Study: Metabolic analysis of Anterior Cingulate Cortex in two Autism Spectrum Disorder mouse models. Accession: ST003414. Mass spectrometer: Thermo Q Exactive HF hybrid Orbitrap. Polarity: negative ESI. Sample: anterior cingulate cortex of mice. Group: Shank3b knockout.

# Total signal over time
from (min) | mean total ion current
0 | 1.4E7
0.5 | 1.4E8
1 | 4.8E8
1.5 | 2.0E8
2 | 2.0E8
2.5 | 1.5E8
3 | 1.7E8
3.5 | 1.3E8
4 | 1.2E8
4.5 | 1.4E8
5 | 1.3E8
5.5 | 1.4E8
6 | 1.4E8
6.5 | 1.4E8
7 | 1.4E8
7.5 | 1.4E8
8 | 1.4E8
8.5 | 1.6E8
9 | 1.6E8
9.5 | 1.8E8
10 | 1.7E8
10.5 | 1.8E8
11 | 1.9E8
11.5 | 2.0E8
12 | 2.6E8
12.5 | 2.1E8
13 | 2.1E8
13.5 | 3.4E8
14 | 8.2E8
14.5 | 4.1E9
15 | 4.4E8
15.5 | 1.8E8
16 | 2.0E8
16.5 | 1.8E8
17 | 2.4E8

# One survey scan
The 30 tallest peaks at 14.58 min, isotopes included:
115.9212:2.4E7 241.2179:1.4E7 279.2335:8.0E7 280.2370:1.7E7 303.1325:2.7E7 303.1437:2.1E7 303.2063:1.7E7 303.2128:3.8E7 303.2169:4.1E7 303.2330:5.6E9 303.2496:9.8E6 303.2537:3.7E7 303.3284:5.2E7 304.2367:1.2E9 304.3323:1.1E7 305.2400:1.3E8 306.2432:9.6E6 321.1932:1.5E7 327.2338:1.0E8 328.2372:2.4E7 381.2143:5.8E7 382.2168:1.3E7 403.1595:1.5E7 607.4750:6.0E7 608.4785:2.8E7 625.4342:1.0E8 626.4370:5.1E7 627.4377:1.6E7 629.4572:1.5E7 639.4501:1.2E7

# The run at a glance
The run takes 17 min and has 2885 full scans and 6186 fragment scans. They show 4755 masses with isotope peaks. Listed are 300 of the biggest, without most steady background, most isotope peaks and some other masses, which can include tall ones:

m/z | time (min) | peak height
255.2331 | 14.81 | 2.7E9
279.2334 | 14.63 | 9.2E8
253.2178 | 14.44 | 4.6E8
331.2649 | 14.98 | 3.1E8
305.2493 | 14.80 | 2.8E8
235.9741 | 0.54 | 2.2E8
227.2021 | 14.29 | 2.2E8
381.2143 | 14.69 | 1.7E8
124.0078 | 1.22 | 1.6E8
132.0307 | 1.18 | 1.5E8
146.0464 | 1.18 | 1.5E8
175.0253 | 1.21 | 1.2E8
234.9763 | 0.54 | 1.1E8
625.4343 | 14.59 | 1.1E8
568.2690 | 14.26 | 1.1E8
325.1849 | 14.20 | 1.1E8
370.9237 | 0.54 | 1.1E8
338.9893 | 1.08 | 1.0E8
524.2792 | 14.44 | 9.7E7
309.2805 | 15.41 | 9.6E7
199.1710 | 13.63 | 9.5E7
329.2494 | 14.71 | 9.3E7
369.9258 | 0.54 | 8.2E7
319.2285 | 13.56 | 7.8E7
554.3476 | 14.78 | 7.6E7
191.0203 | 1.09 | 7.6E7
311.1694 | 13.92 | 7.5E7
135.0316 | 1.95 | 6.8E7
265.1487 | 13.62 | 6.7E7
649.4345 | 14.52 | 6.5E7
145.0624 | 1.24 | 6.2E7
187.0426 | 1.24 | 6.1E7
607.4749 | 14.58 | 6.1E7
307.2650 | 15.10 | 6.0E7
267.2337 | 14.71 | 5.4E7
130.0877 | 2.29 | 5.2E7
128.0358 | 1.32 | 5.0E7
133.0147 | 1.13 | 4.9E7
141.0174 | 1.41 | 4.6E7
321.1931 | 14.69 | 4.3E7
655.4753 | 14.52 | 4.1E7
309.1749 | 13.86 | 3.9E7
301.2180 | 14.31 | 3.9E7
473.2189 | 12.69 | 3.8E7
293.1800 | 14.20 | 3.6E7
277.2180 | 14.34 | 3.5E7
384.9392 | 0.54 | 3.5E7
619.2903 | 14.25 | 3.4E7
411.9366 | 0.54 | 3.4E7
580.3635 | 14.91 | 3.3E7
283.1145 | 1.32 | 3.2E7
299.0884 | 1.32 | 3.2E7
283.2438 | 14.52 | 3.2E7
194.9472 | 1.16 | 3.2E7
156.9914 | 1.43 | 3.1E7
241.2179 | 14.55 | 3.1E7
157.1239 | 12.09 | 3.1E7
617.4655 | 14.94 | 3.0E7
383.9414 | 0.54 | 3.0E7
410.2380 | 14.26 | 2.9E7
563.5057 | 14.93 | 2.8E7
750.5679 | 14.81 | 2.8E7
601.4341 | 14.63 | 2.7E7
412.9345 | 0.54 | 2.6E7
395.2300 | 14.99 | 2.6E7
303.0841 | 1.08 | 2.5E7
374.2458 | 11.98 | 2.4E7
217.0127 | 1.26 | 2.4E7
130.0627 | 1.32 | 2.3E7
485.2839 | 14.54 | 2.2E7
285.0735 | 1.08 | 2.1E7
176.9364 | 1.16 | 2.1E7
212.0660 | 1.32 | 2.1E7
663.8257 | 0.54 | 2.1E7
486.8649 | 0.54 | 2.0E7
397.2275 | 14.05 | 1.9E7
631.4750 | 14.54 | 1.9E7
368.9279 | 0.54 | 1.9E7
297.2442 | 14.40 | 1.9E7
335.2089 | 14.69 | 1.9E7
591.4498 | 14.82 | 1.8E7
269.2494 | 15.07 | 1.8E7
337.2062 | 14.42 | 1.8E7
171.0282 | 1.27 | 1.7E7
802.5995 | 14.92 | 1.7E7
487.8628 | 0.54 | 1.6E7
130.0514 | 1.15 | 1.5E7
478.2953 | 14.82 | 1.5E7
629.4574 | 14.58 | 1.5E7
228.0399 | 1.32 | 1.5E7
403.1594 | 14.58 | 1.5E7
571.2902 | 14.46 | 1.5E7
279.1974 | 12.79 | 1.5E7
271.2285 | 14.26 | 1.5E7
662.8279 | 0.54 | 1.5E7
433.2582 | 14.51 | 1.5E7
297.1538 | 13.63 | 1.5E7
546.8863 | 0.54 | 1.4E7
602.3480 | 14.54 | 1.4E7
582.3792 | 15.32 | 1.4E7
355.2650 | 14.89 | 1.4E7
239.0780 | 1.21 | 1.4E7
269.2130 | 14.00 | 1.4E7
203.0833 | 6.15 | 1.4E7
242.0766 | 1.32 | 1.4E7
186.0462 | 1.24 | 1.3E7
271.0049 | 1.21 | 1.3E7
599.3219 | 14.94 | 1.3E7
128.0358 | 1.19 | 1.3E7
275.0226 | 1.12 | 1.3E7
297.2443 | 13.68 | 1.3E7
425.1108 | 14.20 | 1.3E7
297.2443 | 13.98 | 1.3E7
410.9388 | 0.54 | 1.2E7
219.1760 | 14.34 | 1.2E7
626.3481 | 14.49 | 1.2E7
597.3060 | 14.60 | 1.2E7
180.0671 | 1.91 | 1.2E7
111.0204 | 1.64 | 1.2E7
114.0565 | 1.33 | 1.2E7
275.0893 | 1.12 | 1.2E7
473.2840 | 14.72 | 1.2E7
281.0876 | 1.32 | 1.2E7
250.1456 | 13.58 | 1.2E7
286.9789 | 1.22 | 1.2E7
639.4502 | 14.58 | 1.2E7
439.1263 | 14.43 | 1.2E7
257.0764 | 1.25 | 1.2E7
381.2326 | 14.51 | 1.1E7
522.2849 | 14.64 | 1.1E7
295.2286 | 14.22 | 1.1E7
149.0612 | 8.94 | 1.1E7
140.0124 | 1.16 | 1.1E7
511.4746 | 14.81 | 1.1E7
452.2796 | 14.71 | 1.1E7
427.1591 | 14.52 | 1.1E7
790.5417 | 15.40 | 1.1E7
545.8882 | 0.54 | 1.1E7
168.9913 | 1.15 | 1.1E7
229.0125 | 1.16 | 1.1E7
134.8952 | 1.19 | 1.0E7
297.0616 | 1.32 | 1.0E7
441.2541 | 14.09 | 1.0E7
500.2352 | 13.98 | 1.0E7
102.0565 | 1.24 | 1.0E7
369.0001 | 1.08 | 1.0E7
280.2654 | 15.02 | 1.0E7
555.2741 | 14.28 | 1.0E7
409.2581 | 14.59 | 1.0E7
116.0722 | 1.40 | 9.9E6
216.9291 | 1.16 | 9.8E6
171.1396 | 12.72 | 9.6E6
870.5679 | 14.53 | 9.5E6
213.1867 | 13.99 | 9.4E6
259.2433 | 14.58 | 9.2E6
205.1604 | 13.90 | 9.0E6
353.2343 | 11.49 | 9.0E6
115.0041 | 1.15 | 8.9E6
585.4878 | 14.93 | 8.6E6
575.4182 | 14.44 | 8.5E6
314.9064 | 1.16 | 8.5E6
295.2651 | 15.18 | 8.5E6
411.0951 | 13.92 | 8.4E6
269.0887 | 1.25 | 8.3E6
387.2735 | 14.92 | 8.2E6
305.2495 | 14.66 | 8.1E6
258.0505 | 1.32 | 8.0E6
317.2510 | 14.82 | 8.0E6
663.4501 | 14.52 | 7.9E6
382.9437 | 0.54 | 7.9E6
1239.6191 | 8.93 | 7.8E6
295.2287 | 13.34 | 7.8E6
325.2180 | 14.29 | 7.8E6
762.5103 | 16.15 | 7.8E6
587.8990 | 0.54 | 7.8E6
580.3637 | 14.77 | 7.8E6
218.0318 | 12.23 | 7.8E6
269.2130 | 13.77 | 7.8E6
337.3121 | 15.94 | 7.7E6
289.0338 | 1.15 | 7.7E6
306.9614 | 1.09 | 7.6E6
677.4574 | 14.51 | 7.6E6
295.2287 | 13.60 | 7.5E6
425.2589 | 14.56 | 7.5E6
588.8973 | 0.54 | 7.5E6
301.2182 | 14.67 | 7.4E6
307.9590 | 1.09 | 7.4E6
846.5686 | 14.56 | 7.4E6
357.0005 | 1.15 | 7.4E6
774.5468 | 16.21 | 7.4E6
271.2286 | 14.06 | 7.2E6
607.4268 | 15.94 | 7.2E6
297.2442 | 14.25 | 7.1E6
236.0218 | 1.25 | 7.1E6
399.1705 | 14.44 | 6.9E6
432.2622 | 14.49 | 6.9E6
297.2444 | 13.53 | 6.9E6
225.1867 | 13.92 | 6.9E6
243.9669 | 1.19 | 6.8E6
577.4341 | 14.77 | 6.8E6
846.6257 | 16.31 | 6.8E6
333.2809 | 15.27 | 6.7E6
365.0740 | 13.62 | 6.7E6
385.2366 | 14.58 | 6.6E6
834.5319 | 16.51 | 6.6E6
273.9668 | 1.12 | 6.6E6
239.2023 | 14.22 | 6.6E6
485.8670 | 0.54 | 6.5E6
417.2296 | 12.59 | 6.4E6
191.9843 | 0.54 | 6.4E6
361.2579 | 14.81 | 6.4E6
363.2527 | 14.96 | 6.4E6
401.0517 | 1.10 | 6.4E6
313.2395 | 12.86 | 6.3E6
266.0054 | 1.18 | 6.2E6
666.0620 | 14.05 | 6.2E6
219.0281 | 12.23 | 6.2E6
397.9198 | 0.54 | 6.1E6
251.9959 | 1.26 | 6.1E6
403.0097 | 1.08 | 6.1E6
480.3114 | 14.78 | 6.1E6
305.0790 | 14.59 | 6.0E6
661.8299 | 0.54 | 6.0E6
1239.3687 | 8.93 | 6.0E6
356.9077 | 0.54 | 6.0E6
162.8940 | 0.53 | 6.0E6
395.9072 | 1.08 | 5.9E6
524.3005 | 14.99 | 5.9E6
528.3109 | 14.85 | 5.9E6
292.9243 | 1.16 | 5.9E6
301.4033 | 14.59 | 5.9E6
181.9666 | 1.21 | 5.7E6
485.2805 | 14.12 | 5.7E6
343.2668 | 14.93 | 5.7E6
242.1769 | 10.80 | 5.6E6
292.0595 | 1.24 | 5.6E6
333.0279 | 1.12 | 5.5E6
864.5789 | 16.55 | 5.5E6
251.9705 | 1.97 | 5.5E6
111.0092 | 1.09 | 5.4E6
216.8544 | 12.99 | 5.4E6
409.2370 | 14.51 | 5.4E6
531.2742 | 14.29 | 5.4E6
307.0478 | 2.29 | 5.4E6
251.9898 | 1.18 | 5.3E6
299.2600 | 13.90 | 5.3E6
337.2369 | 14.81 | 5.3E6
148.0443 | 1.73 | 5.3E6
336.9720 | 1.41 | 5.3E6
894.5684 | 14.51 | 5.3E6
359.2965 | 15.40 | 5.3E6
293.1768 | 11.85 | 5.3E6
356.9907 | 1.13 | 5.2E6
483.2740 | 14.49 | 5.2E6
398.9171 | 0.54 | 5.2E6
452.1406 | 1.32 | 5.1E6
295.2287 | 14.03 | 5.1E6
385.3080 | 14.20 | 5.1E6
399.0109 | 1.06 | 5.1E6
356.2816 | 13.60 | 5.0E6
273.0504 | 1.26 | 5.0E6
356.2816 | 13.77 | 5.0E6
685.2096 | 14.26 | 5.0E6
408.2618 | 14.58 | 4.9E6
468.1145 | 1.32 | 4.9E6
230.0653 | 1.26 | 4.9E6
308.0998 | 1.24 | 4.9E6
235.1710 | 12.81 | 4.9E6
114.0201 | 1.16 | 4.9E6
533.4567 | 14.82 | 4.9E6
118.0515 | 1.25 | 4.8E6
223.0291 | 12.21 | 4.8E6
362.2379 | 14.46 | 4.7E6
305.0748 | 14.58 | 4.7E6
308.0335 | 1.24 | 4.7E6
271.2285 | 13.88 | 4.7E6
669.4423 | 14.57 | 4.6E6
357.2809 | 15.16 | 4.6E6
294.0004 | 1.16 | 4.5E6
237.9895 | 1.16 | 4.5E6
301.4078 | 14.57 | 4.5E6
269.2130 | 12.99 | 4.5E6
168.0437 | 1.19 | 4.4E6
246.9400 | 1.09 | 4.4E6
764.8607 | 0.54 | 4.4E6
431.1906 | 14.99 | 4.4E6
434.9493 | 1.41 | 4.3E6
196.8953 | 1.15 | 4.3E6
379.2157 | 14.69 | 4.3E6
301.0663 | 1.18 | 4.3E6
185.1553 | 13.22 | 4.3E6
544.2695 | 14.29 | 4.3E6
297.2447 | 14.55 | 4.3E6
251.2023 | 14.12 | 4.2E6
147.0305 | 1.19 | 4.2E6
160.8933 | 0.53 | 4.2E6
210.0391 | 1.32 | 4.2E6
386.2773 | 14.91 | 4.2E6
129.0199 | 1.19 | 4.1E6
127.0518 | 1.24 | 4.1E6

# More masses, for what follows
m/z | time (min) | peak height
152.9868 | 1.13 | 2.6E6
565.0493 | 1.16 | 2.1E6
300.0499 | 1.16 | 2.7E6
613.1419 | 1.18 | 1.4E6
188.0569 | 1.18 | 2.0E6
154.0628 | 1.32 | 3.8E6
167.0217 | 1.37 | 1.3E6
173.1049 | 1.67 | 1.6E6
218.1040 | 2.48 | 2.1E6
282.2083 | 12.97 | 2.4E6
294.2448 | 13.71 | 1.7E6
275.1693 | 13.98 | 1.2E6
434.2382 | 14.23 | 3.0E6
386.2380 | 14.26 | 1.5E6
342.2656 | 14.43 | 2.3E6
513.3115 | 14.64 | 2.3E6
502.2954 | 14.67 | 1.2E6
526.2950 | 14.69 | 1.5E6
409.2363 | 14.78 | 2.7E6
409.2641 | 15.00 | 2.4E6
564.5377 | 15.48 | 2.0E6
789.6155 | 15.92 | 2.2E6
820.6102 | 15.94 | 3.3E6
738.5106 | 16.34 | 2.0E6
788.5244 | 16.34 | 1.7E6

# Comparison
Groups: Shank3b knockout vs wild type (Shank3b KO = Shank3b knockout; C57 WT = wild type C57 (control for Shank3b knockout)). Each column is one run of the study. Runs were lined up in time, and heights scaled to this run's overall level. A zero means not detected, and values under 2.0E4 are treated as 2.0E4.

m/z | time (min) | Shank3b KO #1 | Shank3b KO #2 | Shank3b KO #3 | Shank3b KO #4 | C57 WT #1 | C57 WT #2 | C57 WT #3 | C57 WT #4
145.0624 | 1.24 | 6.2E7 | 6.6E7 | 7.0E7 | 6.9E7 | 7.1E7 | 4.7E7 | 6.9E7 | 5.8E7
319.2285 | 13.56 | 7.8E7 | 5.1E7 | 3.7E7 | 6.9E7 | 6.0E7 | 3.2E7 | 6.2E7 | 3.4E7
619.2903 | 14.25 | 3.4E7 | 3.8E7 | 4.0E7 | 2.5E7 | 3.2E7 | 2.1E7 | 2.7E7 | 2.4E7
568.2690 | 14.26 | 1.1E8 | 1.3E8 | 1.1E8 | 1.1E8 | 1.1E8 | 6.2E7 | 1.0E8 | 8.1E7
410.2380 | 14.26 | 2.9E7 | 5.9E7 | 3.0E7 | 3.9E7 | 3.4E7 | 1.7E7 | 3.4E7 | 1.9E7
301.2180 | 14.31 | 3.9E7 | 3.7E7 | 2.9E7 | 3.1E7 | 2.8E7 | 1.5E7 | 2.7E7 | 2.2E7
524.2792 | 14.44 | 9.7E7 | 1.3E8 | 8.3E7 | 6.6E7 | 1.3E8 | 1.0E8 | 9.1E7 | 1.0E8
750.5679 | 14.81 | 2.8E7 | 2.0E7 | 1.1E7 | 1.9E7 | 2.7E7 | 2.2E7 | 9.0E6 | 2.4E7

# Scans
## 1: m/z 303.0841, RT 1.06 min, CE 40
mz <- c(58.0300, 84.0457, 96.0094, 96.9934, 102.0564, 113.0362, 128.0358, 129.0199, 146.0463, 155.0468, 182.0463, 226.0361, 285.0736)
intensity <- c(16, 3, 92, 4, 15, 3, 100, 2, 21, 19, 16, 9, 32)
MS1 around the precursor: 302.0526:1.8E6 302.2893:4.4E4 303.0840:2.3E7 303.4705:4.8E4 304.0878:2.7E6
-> Neutral formula C11H16N2O8 ([M-H]-); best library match spaglumic acid, SMILES CC(=O)NC(CC(=O)O)C(=O)NC(CCC(=O)O)C(=O)O.
Assigned peaks: 58.0300 C2H4NO- | 84.0457 C4H6NO- | 96.0094 C4H2NO2- | 96.9934 C4HO3- | 102.0564 C4H8NO2- | 113.0362 C4H5N2O2- | 128.0358 C5H6NO3- | 129.0199 C5H5O4- | 146.0463 C5H8NO4- | 155.0468 C6H7N2O3- | 182.0463 C8H8NO4- | 226.0361 C9H8NO6- | 285.0736 C11H13N2O7-

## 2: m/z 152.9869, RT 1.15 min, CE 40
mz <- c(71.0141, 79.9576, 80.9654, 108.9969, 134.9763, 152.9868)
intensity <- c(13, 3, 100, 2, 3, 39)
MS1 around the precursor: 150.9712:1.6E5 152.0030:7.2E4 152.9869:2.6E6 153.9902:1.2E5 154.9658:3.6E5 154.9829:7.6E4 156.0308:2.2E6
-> Tentatively 3-Sulfopropanoic acid, O=C(O)CCS(=O)(=O)O (C3H6O5S, [M-H]-). (p = 0.58).
Assigned peaks: 71.0141 C3H3O2- | 80.9654 HO3S- | 152.9868 C3H5O5S- precursor
Candidates for C3H6O5S [M-H]-, with the chance of each: 3-Sulfopropanoic acid, O=C(O)CCS(=O)(=O)O: 0.58 | 3-hydroxy-2-oxopropane-1-sulfonic acid, O=C(CO)CS(=O)(=O)O: 0.05 | something else: 0.37

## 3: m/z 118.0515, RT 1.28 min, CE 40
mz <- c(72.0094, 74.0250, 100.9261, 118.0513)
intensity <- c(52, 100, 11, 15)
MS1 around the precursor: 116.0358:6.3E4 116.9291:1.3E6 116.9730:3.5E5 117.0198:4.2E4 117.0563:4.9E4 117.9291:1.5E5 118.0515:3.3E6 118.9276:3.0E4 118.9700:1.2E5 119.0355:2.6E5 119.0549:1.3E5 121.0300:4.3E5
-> Likely threonine, CC(O)C(N)C(=O)O (C4H9NO3, [M-H]-). (p = 0.88).
Assigned peaks: 72.0094 C2H2NO2- | 74.0250 C2H4NO2- glycinate | 118.0513 C4H8NO3- precursor
Candidates for C4H9NO3 [M-H]-, with the chance of each: threonine, CC(O)C(N)C(=O)O: 0.88 | 2,3-dihydroxybutanamide, CC(O)C(O)C(N)=O: 0.04 | something else: 0.08

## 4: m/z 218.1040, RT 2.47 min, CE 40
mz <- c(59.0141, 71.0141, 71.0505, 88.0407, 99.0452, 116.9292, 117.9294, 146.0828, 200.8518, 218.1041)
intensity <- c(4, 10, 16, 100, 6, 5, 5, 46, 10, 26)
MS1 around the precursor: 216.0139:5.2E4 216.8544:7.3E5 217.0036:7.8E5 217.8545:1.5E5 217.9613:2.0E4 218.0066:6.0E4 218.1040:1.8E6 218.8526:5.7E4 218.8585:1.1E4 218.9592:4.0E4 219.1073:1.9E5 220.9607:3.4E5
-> [M-H]-, C9H17NO5, C(=O)(O)CCNC(=O)C(O)C(C)(C)CO, pantothenic acid [level 2].
Assigned peaks: 59.0141 C2H3O2- acetate or sugar cross-ring ion | 71.0141 C3H3O2- | 71.0505 C4H7O- | 88.0407 C3H6NO2- | 99.0452 C5H7O2- | 146.0828 C6H12NO3- | 218.1041 C9H16NO5- precursor

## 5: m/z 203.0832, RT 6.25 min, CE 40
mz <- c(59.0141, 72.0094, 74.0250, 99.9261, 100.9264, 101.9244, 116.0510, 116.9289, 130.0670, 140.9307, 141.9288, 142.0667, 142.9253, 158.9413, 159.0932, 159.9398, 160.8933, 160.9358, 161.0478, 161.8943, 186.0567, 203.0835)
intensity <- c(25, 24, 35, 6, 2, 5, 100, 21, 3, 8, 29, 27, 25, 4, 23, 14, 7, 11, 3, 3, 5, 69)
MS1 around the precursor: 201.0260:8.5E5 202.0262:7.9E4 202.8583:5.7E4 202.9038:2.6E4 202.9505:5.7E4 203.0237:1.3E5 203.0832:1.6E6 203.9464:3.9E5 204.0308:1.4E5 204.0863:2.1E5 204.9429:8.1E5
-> Likely Tryptophan, NC(Cc1c[nH]c2ccccc12)C(=O)O (C11H12N2O2, [M-H]-). (p = 0.83).
Assigned peaks: 59.0141 C2H3O2- acetate or sugar cross-ring ion | 72.0094 C2H2NO2- | 74.0250 C2H4NO2- glycinate | 116.0510 C8H6N- | 142.0667 C10H8N- | 159.0932 C10H11N2- | 186.0567 C11H8NO2- | 203.0835 C11H11N2O2- precursor
Candidates for C11H12N2O2 [M-H]-, with the chance of each: Tryptophan, NC(Cc1c[nH]c2ccccc12)C(=O)O: 0.83 | 3-amino-3-(1H-indol-3-yl)propanoic acid, NC(CC(=O)O)c1c[nH]c2ccccc12: 0.03 | something else: 0.14

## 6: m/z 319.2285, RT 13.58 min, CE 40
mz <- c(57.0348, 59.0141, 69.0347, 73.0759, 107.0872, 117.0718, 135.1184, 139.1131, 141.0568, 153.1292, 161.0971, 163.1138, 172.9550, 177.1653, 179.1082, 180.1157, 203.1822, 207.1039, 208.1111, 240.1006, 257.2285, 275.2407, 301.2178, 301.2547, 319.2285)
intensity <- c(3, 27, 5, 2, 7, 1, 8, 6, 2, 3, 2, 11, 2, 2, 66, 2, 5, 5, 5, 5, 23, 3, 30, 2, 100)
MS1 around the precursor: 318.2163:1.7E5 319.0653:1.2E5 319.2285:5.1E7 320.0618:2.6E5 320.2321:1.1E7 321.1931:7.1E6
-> C20H32O3, seen as [M-H]-: FA 20:4;O. Only the carbons, unsaturation and extra oxygens of the chain are known.
Assigned peaks: 59.0141 C2H3O2- | 69.0347 C4H5O- | 107.0872 C8H11- | 135.1184 C10H15- | 139.1131 C9H15O- | 153.1292 C10H17O- | 163.1138 C11H15O- | 179.1082 C11H15O2- | 203.1822 C15H23- | 207.1039 C12H15O3- | 257.2285 C19H29- | 301.2178 C20H29O2- | 319.2285 C20H31O3- precursor

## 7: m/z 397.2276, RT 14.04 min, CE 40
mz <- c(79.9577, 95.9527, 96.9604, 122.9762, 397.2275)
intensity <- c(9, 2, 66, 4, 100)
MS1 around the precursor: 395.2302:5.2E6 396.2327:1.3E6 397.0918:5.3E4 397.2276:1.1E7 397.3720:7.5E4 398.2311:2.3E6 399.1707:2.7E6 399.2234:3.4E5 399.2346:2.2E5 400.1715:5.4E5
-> [M-H]- of C18H38O7S; a weak lead is 2-[2-(2-dodecoxyethoxy)ethoxy]ethyl hydrogen sulfate, CCCCCCCCCCCCOCCOCCOCCOS(=O)(=O)O or something close to it. (p = 0.59). Class: Organic sulfuric acids and derivatives.
Assigned peaks: 96.9604 HO4S- | 122.9762 C2H3O4S- | 397.2275 C18H37O7S- precursor

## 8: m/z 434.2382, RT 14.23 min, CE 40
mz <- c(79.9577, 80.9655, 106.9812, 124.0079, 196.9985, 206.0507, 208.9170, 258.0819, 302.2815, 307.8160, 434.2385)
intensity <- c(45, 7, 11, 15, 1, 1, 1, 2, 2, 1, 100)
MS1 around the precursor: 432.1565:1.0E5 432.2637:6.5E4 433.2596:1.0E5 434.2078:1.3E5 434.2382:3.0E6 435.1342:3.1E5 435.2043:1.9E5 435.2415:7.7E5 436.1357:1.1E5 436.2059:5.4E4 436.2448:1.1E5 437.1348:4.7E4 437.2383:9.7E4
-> Tentatively the lipid FA 22:6 amide of taurine (C24H37NO4S, [M-H]-). (p = 0.78).
Assigned peaks: 80.9655 HO3S- | 106.9812 C2H3O3S- | 124.0079 C2H6NO3S- | 258.0819 C11H16NO4S- | 434.2385 C24H36NO4S- precursor

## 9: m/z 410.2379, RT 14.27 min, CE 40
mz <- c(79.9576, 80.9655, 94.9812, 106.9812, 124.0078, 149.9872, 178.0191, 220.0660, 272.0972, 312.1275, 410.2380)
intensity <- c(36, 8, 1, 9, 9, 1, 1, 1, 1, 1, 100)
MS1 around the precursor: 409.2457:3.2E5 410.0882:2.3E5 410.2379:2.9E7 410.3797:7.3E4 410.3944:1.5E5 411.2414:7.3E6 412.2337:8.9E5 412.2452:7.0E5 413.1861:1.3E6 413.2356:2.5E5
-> Tentatively the lipid FA 20:4 amide of taurine (C22H37NO4S, [M-H]-). (p = 0.51).
Assigned peaks: 80.9655 HO3S- | 106.9812 C2H3O3S- | 124.0078 C2H6NO3S- | 410.2380 C22H36NO4S- precursor

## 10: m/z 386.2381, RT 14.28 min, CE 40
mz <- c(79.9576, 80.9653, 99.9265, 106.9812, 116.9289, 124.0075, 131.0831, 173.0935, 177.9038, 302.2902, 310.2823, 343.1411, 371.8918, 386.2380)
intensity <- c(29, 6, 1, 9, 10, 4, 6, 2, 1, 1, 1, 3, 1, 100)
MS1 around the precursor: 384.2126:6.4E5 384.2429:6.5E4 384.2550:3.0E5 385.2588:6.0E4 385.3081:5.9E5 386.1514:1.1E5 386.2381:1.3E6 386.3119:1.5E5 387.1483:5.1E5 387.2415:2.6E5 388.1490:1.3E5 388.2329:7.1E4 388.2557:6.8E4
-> Tentatively the lipid FA 18:2 amide of taurine (C20H37NO4S, [M-H]-). (p = 0.56).
Assigned peaks: 80.9653 HO3S- | 106.9812 C2H3O3S- | 124.0075 C2H6NO3S- | 386.2380 C20H36NO4S- precursor

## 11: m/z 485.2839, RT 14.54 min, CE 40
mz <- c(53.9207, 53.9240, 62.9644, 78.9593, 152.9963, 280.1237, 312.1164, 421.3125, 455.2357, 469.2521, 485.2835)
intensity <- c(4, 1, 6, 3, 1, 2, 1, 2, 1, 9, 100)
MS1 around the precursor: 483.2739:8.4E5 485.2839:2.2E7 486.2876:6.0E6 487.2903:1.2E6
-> Tentatively CC(C)(C)c1cc2c(c(C(C)(C)C)c1)OP(=O)(O)Oc1c(cc(C(C)(C)C)cc1C(C)(C)C)C2 (C29H43O4P, [M-H]-). (p = 0.65).
Assigned peaks: 78.9593 O3P- | 280.1237 C15H21O3P-• | 455.2357 C27H36O4P- | 469.2521 C28H38O4P- | 485.2835 C29H42O4P- precursor
Candidates for C29H43O4P [M-H]-, with the chance of each: CC(C)(C)c1cc2c(c(C(C)(C)C)c1)OP(=O)(O)Oc1c(cc(C(C)(C)C)cc1C(C)(C)C)C2: 0.65 | something else: 0.35

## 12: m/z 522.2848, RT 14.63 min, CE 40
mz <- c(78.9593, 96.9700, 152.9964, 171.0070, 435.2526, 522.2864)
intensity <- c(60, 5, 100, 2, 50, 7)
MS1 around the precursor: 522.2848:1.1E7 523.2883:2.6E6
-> [M-H]- of LPS 18:1, C24H46NO9P. (p = 0.91).
Assigned peaks: 78.9593 O3P- | 96.9700 H2O4P- | 152.9964 C3H6O5P- | 435.2526 C21H40O7P- | 522.2864 C24H45NO9P- precursor

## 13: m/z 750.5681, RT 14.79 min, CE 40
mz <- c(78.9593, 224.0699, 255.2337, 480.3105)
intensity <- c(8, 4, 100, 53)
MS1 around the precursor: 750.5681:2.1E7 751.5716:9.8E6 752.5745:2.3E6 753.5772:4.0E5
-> Tentatively the lipid PC O-31:0 (C39H80NO7P, [M+HCOO]-). (p = 0.57).
Assigned peaks: 78.9593 O3P- | 255.2337 C16H31O2- | 480.3105 C23H47NO7P-

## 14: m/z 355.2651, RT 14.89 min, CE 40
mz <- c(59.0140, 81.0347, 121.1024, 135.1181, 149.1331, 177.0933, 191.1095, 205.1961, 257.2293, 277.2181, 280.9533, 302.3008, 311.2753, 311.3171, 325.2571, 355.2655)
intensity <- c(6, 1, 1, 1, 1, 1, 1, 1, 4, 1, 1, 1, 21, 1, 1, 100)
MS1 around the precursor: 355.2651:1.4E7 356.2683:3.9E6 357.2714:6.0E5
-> Tentatively the lipid FA 24:6 (C24H36O2, [M-H]-). (p = 0.61).
Assigned peaks: 59.0140 C2H3O2- | 277.2181 C18H29O2- | 311.2753 C23H35- | 355.2655 C24H35O2- precursor

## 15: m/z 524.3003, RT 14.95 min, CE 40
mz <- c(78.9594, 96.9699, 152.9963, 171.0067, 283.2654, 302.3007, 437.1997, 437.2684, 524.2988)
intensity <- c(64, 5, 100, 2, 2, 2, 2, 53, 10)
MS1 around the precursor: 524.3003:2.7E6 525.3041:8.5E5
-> LPS 18:0, C24H48NO9P, [M-H]- (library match).
Assigned peaks: 78.9594 O3P- | 152.9963 C3H6O5P- | 171.0067 C3H8O6P- | 283.2654 C18H35O2- | 437.2684 C21H42O7P- | 524.2988 C24H47NO9P- precursor

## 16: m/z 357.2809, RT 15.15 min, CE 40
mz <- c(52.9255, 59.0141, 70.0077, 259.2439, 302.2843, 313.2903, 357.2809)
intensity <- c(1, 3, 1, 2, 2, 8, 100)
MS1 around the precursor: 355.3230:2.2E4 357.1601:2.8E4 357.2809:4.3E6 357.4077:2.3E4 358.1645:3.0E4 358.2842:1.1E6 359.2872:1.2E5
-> Tentatively the lipid FA 24:5 (C24H38O2, [M-H]-). (p = 0.56).
Assigned peaks: 59.0141 C2H3O2- | 259.2439 C19H31- | 313.2903 C23H37- | 357.2809 C24H37O2- precursor

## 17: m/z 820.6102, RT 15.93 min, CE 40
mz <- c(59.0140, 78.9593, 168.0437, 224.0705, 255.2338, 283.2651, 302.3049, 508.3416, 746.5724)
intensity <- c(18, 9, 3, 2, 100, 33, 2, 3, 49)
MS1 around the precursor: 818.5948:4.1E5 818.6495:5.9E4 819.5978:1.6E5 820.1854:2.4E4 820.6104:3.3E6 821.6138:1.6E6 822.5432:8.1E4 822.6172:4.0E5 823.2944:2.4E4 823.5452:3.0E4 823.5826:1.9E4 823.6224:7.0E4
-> The fragments point to phosphatidylcholine: PC 16:0_18:0, C42H84NO8P, [M+CH3COO]-. Branching and the place of the chain on the backbone are not determined.
Assigned peaks: 59.0140 C2H3O2- | 78.9593 O3P- | 255.2338 C16H31O2- | 283.2651 C18H35O2- | 746.5724 C41H81NO8P-

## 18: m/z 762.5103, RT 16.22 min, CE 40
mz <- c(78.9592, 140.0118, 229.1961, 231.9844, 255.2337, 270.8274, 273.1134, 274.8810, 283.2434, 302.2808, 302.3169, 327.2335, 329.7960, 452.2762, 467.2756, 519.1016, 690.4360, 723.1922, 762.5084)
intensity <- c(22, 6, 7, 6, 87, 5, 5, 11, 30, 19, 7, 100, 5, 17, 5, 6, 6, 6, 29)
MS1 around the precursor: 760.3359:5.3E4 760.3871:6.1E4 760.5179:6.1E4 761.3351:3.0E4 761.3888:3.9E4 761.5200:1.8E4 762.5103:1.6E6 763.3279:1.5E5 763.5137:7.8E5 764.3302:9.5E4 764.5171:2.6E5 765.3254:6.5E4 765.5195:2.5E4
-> PE 16:0_22:6, C43H74NO8P, [M-H]-; phosphatidylethanolamine by its class-specific fragments.
Assigned peaks: 78.9592 O3P- | 140.0118 C2H7NO4P- | 229.1961 C17H25- | 255.2337 C16H31O2- | 273.1134 C16H17O4- | 283.2434 C21H31- | 327.2335 C22H31O2- | 762.5084 C43H73NO8P- precursor

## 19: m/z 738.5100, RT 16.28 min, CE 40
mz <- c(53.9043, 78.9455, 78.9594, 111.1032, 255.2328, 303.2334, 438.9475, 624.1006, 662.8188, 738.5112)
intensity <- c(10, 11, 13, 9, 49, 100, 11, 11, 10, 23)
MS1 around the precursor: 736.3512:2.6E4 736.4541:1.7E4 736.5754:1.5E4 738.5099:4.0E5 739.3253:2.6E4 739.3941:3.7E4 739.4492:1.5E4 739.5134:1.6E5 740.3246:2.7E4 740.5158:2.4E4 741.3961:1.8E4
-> [M-H]- of PE 36:4, C41H74NO8P. (p = 0.90).
Assigned peaks: 78.9594 O3P- | 255.2328 C16H31O2- | 303.2334 C20H31O2- | 738.5112 C41H73NO8P- precursor

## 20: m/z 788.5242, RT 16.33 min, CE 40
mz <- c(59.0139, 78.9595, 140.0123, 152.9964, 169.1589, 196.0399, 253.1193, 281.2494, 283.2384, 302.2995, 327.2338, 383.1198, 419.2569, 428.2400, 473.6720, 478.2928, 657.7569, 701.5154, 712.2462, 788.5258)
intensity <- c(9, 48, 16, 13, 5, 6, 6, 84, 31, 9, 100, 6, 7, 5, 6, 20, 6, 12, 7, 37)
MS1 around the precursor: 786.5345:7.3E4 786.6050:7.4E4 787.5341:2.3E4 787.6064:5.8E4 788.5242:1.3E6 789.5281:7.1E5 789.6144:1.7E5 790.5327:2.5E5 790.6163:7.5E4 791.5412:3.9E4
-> phosphatidylethanolamine; PE 18:1_22:6; C45H76NO8P; [M-H]-.
Assigned peaks: 59.0139 C2H3O2- | 78.9595 O3P- | 140.0123 C2H7NO4P- | 152.9964 C3H6O5P- | 281.2494 C18H33O2- | 327.2338 C22H31O2- | 419.2569 C21H40O6P- | 428.2400 C32H30N- | 788.5258 C45H75NO8P- precursor

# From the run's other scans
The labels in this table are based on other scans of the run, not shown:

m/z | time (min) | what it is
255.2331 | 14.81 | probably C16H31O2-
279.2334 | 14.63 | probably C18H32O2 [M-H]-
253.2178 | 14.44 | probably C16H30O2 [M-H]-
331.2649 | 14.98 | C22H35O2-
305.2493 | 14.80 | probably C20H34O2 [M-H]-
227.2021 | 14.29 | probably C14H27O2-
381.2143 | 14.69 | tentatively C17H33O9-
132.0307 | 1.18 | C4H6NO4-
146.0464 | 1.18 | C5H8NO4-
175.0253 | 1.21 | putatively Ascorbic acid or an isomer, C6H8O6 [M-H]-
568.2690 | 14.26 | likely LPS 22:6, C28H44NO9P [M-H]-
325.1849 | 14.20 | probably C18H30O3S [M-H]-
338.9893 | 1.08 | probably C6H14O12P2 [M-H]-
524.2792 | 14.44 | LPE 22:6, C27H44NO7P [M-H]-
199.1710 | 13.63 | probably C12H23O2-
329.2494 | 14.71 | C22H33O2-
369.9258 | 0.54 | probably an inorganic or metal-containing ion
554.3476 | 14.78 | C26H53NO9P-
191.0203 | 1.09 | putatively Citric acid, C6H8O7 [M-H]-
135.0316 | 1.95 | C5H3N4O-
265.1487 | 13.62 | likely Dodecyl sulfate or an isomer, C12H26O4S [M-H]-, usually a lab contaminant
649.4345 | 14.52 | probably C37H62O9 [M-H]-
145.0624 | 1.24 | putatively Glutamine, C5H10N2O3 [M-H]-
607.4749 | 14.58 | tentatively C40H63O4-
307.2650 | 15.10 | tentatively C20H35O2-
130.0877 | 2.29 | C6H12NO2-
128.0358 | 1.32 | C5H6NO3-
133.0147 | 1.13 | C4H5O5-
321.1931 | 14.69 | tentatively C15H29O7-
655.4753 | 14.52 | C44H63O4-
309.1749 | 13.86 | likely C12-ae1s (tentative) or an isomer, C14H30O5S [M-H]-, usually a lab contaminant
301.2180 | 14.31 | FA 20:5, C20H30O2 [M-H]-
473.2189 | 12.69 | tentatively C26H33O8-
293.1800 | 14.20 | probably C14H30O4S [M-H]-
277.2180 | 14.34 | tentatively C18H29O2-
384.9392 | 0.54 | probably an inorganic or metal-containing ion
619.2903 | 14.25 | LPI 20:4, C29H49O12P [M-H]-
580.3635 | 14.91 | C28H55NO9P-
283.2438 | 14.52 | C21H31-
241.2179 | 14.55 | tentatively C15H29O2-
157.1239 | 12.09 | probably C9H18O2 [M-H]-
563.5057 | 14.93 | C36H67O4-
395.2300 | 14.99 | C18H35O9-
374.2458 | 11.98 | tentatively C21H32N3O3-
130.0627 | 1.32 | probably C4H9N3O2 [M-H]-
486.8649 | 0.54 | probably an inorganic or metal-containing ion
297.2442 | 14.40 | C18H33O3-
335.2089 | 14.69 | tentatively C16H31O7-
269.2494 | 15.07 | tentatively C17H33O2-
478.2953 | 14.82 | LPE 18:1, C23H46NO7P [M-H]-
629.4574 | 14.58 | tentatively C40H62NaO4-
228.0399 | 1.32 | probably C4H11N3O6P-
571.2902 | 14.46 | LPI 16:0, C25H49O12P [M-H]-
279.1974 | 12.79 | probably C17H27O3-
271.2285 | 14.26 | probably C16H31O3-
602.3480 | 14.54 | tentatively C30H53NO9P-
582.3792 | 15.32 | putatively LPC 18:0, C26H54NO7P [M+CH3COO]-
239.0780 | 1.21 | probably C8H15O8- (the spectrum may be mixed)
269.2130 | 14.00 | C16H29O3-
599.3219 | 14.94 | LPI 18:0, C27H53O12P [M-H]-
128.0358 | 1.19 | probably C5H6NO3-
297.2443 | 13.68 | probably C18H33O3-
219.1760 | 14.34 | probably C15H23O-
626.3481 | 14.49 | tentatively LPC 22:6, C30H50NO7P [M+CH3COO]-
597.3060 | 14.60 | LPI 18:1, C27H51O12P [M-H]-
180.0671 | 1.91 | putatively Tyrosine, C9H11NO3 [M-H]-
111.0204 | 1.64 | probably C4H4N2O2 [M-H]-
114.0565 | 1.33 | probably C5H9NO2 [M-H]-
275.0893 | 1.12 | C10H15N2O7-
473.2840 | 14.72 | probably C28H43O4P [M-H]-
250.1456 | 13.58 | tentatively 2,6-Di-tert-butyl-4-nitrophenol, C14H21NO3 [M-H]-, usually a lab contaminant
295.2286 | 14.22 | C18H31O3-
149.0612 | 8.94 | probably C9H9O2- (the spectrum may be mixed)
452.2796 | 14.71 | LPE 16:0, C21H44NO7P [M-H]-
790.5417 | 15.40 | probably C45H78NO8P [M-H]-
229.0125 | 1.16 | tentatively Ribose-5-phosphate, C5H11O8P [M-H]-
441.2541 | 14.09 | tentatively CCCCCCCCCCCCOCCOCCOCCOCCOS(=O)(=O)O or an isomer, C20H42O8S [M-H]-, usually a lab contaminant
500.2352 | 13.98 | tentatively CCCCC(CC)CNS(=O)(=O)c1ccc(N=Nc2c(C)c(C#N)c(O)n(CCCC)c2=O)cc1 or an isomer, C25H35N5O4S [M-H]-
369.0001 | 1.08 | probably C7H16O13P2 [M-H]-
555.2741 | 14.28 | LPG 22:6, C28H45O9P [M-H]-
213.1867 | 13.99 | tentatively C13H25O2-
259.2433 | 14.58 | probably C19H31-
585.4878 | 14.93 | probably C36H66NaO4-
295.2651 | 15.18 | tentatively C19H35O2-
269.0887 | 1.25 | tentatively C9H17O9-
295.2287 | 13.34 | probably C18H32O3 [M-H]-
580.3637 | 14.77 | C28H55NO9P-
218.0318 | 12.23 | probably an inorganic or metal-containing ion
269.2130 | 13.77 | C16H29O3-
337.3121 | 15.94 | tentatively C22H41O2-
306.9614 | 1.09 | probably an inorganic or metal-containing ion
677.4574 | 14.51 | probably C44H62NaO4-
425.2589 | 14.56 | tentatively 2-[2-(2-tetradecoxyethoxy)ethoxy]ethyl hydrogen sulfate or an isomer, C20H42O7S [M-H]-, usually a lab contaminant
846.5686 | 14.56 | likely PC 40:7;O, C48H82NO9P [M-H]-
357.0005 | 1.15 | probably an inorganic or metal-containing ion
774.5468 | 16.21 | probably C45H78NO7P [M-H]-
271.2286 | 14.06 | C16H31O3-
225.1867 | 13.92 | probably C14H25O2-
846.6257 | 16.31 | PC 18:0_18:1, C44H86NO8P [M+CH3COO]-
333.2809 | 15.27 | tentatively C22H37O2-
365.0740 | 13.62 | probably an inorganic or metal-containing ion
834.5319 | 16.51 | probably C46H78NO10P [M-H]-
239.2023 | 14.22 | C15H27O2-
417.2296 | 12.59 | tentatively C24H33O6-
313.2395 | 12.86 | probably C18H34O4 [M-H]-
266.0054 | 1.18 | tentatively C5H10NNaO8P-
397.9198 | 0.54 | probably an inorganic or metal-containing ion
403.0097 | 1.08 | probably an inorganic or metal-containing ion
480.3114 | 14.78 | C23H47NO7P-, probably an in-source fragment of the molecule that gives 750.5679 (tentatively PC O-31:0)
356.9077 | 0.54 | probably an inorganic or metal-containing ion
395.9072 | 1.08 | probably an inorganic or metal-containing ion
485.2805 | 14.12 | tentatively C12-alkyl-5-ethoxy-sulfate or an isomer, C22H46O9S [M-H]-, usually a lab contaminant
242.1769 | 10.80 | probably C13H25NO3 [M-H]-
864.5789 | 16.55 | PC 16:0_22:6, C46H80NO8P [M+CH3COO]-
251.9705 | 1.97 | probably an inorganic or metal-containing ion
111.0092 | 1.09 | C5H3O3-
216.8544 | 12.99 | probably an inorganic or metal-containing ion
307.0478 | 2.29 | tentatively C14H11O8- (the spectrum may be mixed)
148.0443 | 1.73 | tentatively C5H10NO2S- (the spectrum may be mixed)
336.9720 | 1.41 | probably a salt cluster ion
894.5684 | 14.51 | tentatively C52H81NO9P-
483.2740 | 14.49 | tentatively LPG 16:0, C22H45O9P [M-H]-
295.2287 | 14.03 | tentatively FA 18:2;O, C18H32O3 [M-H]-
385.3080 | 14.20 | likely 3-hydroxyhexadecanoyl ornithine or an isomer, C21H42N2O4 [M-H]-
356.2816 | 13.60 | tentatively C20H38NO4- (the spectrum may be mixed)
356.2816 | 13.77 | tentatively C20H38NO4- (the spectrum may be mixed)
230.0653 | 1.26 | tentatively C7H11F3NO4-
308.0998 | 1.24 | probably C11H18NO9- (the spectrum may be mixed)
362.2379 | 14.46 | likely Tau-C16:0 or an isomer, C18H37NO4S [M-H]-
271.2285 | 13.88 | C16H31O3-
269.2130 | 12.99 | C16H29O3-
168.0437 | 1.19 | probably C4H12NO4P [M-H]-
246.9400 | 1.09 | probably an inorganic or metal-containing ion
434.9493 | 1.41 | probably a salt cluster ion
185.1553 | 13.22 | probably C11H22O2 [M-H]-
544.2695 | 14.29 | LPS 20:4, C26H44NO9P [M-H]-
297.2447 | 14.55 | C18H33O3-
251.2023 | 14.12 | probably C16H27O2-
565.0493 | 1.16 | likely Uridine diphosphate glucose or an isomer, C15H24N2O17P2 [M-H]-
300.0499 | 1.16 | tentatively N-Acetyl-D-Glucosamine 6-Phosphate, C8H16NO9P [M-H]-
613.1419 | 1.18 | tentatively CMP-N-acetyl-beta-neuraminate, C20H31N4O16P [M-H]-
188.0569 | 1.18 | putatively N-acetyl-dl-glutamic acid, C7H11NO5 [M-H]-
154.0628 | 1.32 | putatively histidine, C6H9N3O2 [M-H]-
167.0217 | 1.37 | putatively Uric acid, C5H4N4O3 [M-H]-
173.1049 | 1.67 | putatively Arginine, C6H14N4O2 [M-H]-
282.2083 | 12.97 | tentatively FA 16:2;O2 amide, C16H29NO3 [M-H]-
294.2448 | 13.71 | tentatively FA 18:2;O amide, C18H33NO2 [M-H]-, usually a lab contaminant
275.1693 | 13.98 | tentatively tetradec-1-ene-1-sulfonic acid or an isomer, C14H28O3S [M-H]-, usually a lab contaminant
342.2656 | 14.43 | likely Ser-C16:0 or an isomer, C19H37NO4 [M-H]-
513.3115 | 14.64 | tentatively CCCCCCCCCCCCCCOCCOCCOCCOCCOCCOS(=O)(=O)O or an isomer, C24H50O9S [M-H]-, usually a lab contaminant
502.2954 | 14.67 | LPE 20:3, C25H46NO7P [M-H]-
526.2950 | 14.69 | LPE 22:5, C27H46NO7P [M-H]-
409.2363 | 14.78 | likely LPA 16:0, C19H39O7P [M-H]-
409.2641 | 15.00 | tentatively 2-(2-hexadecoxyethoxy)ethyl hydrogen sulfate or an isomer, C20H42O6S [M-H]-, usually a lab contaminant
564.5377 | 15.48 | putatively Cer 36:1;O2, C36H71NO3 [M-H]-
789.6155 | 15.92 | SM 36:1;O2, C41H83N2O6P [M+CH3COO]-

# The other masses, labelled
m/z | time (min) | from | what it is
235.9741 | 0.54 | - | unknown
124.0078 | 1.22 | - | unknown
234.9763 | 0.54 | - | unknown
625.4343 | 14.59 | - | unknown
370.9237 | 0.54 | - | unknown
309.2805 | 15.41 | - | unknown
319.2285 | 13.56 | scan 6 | putatively FA 20:4;O, C20H32O3 [M-H]-
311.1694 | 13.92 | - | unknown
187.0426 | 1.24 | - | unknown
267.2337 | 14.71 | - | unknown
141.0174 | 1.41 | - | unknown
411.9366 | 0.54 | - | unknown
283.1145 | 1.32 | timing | probably [2M+Na-2H]- of the molecule that gives 130.0627 (C4H9N3O2)
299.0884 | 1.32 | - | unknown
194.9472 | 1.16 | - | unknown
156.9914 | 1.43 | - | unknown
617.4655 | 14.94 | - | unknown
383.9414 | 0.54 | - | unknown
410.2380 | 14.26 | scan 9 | tentatively FA 20:4 amide of taurine, C22H37NO4S [M-H]-
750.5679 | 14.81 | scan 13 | tentatively PC O-31:0, C39H80NO7P [M+HCOO]-
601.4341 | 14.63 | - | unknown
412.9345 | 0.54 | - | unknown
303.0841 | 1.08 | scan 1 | putatively spaglumic acid, C11H16N2O8 [M-H]-
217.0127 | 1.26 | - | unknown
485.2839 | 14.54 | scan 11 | tentatively CC(C)(C)c1cc2c(c(C(C)(C)C)c1)OP(=O)(O)Oc1c(cc(C(C)(C)C)cc1C(C)(C)C)C2, C29H43O4P [M-H]-, usually a lab contaminant
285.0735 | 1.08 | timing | probably [M-H-H2O]- of the molecule that gives 303.0841 (putatively spaglumic acid)
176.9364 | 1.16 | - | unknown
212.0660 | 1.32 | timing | probably [M-H+CH3COONa]- of the molecule that gives 130.0627 (C4H9N3O2)
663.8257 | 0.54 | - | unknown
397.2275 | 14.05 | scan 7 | tentatively 2-[2-(2-dodecoxyethoxy)ethoxy]ethyl hydrogen sulfate or an isomer, C18H38O7S [M-H]-, usually a lab contaminant
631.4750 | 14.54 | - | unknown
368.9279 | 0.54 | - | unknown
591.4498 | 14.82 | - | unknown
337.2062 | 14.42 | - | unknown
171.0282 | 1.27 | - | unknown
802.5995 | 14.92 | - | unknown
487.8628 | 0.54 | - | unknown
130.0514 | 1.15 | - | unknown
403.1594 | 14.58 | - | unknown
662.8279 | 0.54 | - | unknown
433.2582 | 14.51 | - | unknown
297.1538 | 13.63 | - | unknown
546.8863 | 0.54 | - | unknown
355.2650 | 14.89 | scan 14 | tentatively FA 24:6, C24H36O2 [M-H]-
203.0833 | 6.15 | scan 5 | likely Tryptophan, C11H12N2O2 [M-H]-
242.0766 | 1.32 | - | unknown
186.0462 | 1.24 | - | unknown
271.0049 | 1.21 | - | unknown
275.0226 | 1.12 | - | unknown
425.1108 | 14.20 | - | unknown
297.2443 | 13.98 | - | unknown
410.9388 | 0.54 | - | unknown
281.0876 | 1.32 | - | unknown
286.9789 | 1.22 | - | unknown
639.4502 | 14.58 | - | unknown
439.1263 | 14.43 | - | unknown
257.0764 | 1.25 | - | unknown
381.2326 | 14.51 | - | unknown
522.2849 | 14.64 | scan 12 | LPS 18:1, C24H46NO9P [M-H]-
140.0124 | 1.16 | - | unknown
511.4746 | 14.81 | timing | probably [2M-H]- of the molecule that gives 255.2331 (C16H32O2)
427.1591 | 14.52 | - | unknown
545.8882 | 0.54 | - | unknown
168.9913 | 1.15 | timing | probably [M+Cl]- of the molecule that gives 133.0147 (C4H6O5)
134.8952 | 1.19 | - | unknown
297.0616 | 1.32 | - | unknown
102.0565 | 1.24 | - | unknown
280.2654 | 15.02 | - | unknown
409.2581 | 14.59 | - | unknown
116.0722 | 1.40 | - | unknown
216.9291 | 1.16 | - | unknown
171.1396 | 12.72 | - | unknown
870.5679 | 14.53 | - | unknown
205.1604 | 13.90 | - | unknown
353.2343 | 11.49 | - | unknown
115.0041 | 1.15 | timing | probably [M-H-H2O]- of the molecule that gives 133.0147 (C4H6O5)
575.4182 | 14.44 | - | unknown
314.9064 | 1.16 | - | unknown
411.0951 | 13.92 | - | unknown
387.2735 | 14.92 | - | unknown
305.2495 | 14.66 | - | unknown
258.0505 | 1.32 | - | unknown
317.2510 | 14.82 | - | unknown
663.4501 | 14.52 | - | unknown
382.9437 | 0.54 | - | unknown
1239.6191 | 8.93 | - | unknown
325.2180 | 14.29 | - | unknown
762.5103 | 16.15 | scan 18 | PE 16:0_22:6, C43H74NO8P [M-H]-
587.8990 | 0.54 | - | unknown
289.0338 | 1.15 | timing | probably [M+CH3COO]- of the molecule that gives 229.0125 (tentatively Ribose-5-phosphate)
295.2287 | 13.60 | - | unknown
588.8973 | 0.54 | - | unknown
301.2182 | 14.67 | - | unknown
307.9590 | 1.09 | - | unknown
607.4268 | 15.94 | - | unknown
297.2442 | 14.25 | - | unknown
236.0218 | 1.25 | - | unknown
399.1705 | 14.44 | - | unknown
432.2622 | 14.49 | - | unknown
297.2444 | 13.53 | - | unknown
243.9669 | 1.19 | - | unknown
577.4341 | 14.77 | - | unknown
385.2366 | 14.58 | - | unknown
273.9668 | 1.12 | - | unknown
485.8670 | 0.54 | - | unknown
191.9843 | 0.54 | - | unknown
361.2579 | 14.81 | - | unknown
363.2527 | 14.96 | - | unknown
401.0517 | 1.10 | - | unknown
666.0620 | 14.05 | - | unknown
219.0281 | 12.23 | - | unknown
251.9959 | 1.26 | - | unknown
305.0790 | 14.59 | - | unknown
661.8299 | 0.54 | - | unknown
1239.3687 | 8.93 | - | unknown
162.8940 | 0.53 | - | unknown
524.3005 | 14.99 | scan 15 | putatively LPS 18:0, C24H48NO9P [M-H]-
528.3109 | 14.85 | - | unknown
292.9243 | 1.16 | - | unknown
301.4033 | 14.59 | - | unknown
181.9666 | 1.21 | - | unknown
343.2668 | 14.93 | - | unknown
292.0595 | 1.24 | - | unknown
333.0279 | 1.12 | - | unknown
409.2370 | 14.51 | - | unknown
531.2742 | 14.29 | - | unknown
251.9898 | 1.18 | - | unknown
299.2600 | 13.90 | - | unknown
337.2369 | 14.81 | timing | probably [M-H+CH3COONa]- of the molecule that gives 255.2331 (C16H32O2)
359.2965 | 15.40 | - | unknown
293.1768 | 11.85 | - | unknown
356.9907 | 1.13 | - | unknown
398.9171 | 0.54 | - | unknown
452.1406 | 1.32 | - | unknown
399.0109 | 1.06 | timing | probably [M+CH3COO]- of the molecule that gives 338.9893 (C6H14O12P2)
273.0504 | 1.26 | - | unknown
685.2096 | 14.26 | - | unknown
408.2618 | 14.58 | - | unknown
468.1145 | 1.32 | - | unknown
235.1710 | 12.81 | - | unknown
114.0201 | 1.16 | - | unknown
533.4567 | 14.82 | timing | probably [2M+Na-2H]- of the molecule that gives 255.2331 (C16H32O2)
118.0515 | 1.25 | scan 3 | likely threonine, C4H9NO3 [M-H]-
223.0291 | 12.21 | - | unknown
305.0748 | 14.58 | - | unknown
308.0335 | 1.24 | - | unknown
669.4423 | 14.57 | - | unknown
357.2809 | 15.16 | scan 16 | tentatively FA 24:5, C24H38O2 [M-H]-
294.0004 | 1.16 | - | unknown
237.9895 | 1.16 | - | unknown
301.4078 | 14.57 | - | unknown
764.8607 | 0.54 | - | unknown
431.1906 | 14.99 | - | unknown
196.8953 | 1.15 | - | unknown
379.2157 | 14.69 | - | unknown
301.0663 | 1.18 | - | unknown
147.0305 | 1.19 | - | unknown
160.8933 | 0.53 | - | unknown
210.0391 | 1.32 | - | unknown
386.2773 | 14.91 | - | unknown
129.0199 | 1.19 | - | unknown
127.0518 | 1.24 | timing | probably [M-H-H2O]- of the molecule that gives 145.0624 (putatively Glutamine)
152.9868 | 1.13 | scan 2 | tentatively 3-Sulfopropanoic acid, C3H6O5S [M-H]-
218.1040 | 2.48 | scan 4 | putatively pantothenic acid, C9H17NO5 [M-H]-
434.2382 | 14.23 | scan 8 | tentatively FA 22:6 amide of taurine, C24H37NO4S [M-H]-
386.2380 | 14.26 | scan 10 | tentatively FA 18:2 amide of taurine, C20H37NO4S [M-H]-
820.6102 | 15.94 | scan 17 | PC 16:0_18:0, C42H84NO8P [M+CH3COO]-
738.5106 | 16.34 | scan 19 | PE 36:4, C41H74NO8P [M-H]-
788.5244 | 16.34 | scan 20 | PE 18:1_22:6, C45H76NO8P [M-H]-

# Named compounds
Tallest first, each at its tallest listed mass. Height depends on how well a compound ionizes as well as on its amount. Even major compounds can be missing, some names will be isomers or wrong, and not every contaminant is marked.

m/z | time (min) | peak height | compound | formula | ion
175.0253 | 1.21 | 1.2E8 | putatively Ascorbic acid or an isomer | C6H8O6 | [M-H]-
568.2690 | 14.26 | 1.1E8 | likely LPS 22:6 | C28H44NO9P | [M-H]-
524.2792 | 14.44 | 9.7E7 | LPE 22:6 | C27H44NO7P | [M-H]-
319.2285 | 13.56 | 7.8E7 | putatively FA 20:4;O | C20H32O3 | [M-H]-
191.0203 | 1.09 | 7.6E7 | putatively Citric acid | C6H8O7 | [M-H]-
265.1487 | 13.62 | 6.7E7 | likely Dodecyl sulfate or an isomer, usually a lab contaminant | C12H26O4S | [M-H]-
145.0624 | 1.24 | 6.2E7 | putatively Glutamine | C5H10N2O3 | [M-H]-
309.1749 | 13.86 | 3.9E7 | likely C12-ae1s (tentative) or an isomer, usually a lab contaminant | C14H30O5S | [M-H]-
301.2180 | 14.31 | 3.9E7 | FA 20:5 | C20H30O2 | [M-H]-
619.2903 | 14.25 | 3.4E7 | LPI 20:4 | C29H49O12P | [M-H]-
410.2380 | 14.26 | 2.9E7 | tentatively FA 20:4 amide of taurine | C22H37NO4S | [M-H]-
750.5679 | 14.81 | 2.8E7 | tentatively PC O-31:0 | C39H80NO7P | [M+HCOO]-
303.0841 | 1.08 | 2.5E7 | putatively spaglumic acid | C11H16N2O8 | [M-H]-
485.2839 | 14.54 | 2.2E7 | tentatively CC(C)(C)c1cc2c(c(C(C)(C)C)c1)OP(=O)(O)Oc1c(cc(C(C)(C)C)cc1C(C)(C)C)C2, usually a lab contaminant | C29H43O4P | [M-H]-
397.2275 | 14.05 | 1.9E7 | tentatively 2-[2-(2-dodecoxyethoxy)ethoxy]ethyl hydrogen sulfate or an isomer, usually a lab contaminant | C18H38O7S | [M-H]-
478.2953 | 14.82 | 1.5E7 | LPE 18:1 | C23H46NO7P | [M-H]-
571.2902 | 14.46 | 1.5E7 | LPI 16:0 | C25H49O12P | [M-H]-
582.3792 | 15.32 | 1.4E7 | putatively LPC 18:0 | C26H54NO7P | [M+CH3COO]-
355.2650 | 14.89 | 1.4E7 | tentatively FA 24:6 | C24H36O2 | [M-H]-
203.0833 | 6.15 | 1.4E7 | likely Tryptophan | C11H12N2O2 | [M-H]-
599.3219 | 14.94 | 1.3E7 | LPI 18:0 | C27H53O12P | [M-H]-
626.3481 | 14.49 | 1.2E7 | tentatively LPC 22:6 | C30H50NO7P | [M+CH3COO]-
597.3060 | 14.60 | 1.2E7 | LPI 18:1 | C27H51O12P | [M-H]-
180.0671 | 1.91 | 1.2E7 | putatively Tyrosine | C9H11NO3 | [M-H]-
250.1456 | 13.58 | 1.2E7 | tentatively 2,6-Di-tert-butyl-4-nitrophenol, usually a lab contaminant | C14H21NO3 | [M-H]-
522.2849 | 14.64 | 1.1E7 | LPS 18:1 | C24H46NO9P | [M-H]-
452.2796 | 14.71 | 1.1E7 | LPE 16:0 | C21H44NO7P | [M-H]-
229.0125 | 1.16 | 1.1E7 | tentatively Ribose-5-phosphate | C5H11O8P | [M-H]-
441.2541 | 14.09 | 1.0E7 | tentatively CCCCCCCCCCCCOCCOCCOCCOCCOS(=O)(=O)O or an isomer, usually a lab contaminant | C20H42O8S | [M-H]-
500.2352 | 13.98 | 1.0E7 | tentatively CCCCC(CC)CNS(=O)(=O)c1ccc(N=Nc2c(C)c(C#N)c(O)n(CCCC)c2=O)cc1 or an isomer | C25H35N5O4S | [M-H]-
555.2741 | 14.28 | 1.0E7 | LPG 22:6 | C28H45O9P | [M-H]-
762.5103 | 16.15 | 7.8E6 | PE 16:0_22:6 | C43H74NO8P | [M-H]-
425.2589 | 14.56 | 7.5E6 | tentatively 2-[2-(2-tetradecoxyethoxy)ethoxy]ethyl hydrogen sulfate or an isomer, usually a lab contaminant | C20H42O7S | [M-H]-
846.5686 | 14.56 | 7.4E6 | likely PC 40:7;O | C48H82NO9P | [M-H]-
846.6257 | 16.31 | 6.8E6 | PC 18:0_18:1 | C44H86NO8P | [M+CH3COO]-
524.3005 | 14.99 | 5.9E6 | putatively LPS 18:0 | C24H48NO9P | [M-H]-
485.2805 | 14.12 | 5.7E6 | tentatively C12-alkyl-5-ethoxy-sulfate or an isomer, usually a lab contaminant | C22H46O9S | [M-H]-
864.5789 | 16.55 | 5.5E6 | PC 16:0_22:6 | C46H80NO8P | [M+CH3COO]-
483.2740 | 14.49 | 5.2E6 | tentatively LPG 16:0 | C22H45O9P | [M-H]-
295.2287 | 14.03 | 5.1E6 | tentatively FA 18:2;O | C18H32O3 | [M-H]-
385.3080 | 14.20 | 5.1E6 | likely 3-hydroxyhexadecanoyl ornithine or an isomer | C21H42N2O4 | [M-H]-
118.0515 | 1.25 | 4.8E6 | likely threonine | C4H9NO3 | [M-H]-
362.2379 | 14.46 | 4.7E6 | likely Tau-C16:0 or an isomer | C18H37NO4S | [M-H]-
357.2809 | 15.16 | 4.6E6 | tentatively FA 24:5 | C24H38O2 | [M-H]-
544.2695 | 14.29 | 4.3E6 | LPS 20:4 | C26H44NO9P | [M-H]-
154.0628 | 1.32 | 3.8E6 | putatively histidine | C6H9N3O2 | [M-H]-
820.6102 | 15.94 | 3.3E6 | PC 16:0_18:0 | C42H84NO8P | [M+CH3COO]-
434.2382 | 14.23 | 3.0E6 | tentatively FA 22:6 amide of taurine | C24H37NO4S | [M-H]-
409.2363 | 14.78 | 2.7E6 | likely LPA 16:0 | C19H39O7P | [M-H]-
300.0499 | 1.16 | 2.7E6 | tentatively N-Acetyl-D-Glucosamine 6-Phosphate | C8H16NO9P | [M-H]-
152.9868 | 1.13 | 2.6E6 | tentatively 3-Sulfopropanoic acid | C3H6O5S | [M-H]-
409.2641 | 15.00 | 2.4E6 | tentatively 2-(2-hexadecoxyethoxy)ethyl hydrogen sulfate or an isomer, usually a lab contaminant | C20H42O6S | [M-H]-
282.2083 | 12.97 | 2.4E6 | tentatively FA 16:2;O2 amide | C16H29NO3 | [M-H]-
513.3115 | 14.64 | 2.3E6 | tentatively CCCCCCCCCCCCCCOCCOCCOCCOCCOCCOS(=O)(=O)O or an isomer, usually a lab contaminant | C24H50O9S | [M-H]-
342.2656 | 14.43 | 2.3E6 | likely Ser-C16:0 or an isomer | C19H37NO4 | [M-H]-
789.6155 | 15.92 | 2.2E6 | SM 36:1;O2 | C41H83N2O6P | [M+CH3COO]-
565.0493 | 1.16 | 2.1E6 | likely Uridine diphosphate glucose or an isomer | C15H24N2O17P2 | [M-H]-
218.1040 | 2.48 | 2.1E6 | putatively pantothenic acid | C9H17NO5 | [M-H]-
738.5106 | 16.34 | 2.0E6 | PE 36:4 | C41H74NO8P | [M-H]-
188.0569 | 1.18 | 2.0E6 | putatively N-acetyl-dl-glutamic acid | C7H11NO5 | [M-H]-
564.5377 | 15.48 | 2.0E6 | putatively Cer 36:1;O2 | C36H71NO3 | [M-H]-
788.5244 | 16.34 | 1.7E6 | PE 18:1_22:6 | C45H76NO8P | [M-H]-
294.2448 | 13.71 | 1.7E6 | tentatively FA 18:2;O amide, usually a lab contaminant | C18H33NO2 | [M-H]-
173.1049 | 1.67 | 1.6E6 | putatively Arginine | C6H14N4O2 | [M-H]-
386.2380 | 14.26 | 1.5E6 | tentatively FA 18:2 amide of taurine | C20H37NO4S | [M-H]-
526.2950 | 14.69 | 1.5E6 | LPE 22:5 | C27H46NO7P | [M-H]-
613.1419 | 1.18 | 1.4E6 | tentatively CMP-N-acetyl-beta-neuraminate | C20H31N4O16P | [M-H]-
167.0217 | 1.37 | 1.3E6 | putatively Uric acid | C5H4N4O3 | [M-H]-
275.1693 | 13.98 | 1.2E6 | tentatively tetradec-1-ene-1-sulfonic acid or an isomer, usually a lab contaminant | C14H28O3S | [M-H]-
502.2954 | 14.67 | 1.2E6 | LPE 20:3 | C25H46NO7P | [M-H]-

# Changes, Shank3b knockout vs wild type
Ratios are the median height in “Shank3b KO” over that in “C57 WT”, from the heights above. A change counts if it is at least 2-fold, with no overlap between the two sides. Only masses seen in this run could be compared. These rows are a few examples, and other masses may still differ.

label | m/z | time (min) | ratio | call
LPI 20:4, C29H49O12P [M-H]- | 619.2903 | 14.25 | 1.4 | no clear difference
FA 20:5, C20H30O2 [M-H]- | 301.2180 | 14.31 | 1.4 | no clear difference
tentatively FA 20:4 amide of taurine, C22H37NO4S [M-H]- | 410.2380 | 14.26 | 1.3 | no clear difference
putatively FA 20:4;O, C20H32O3 [M-H]- | 319.2285 | 13.56 | 1.3 | no clear difference
likely LPS 22:6, C28H44NO9P [M-H]- | 568.2690 | 14.26 | 1.2 | no clear difference
putatively Glutamine, C5H10N2O3 [M-H]- | 145.0624 | 1.24 | 1.1 | no clear difference
LPE 22:6, C27H44NO7P [M-H]- | 524.2792 | 14.44 | 0.9 | no clear difference
tentatively PC O-31:0, C39H80NO7P [M+HCOO]- | 750.5679 | 14.81 | 0.85 | no clear difference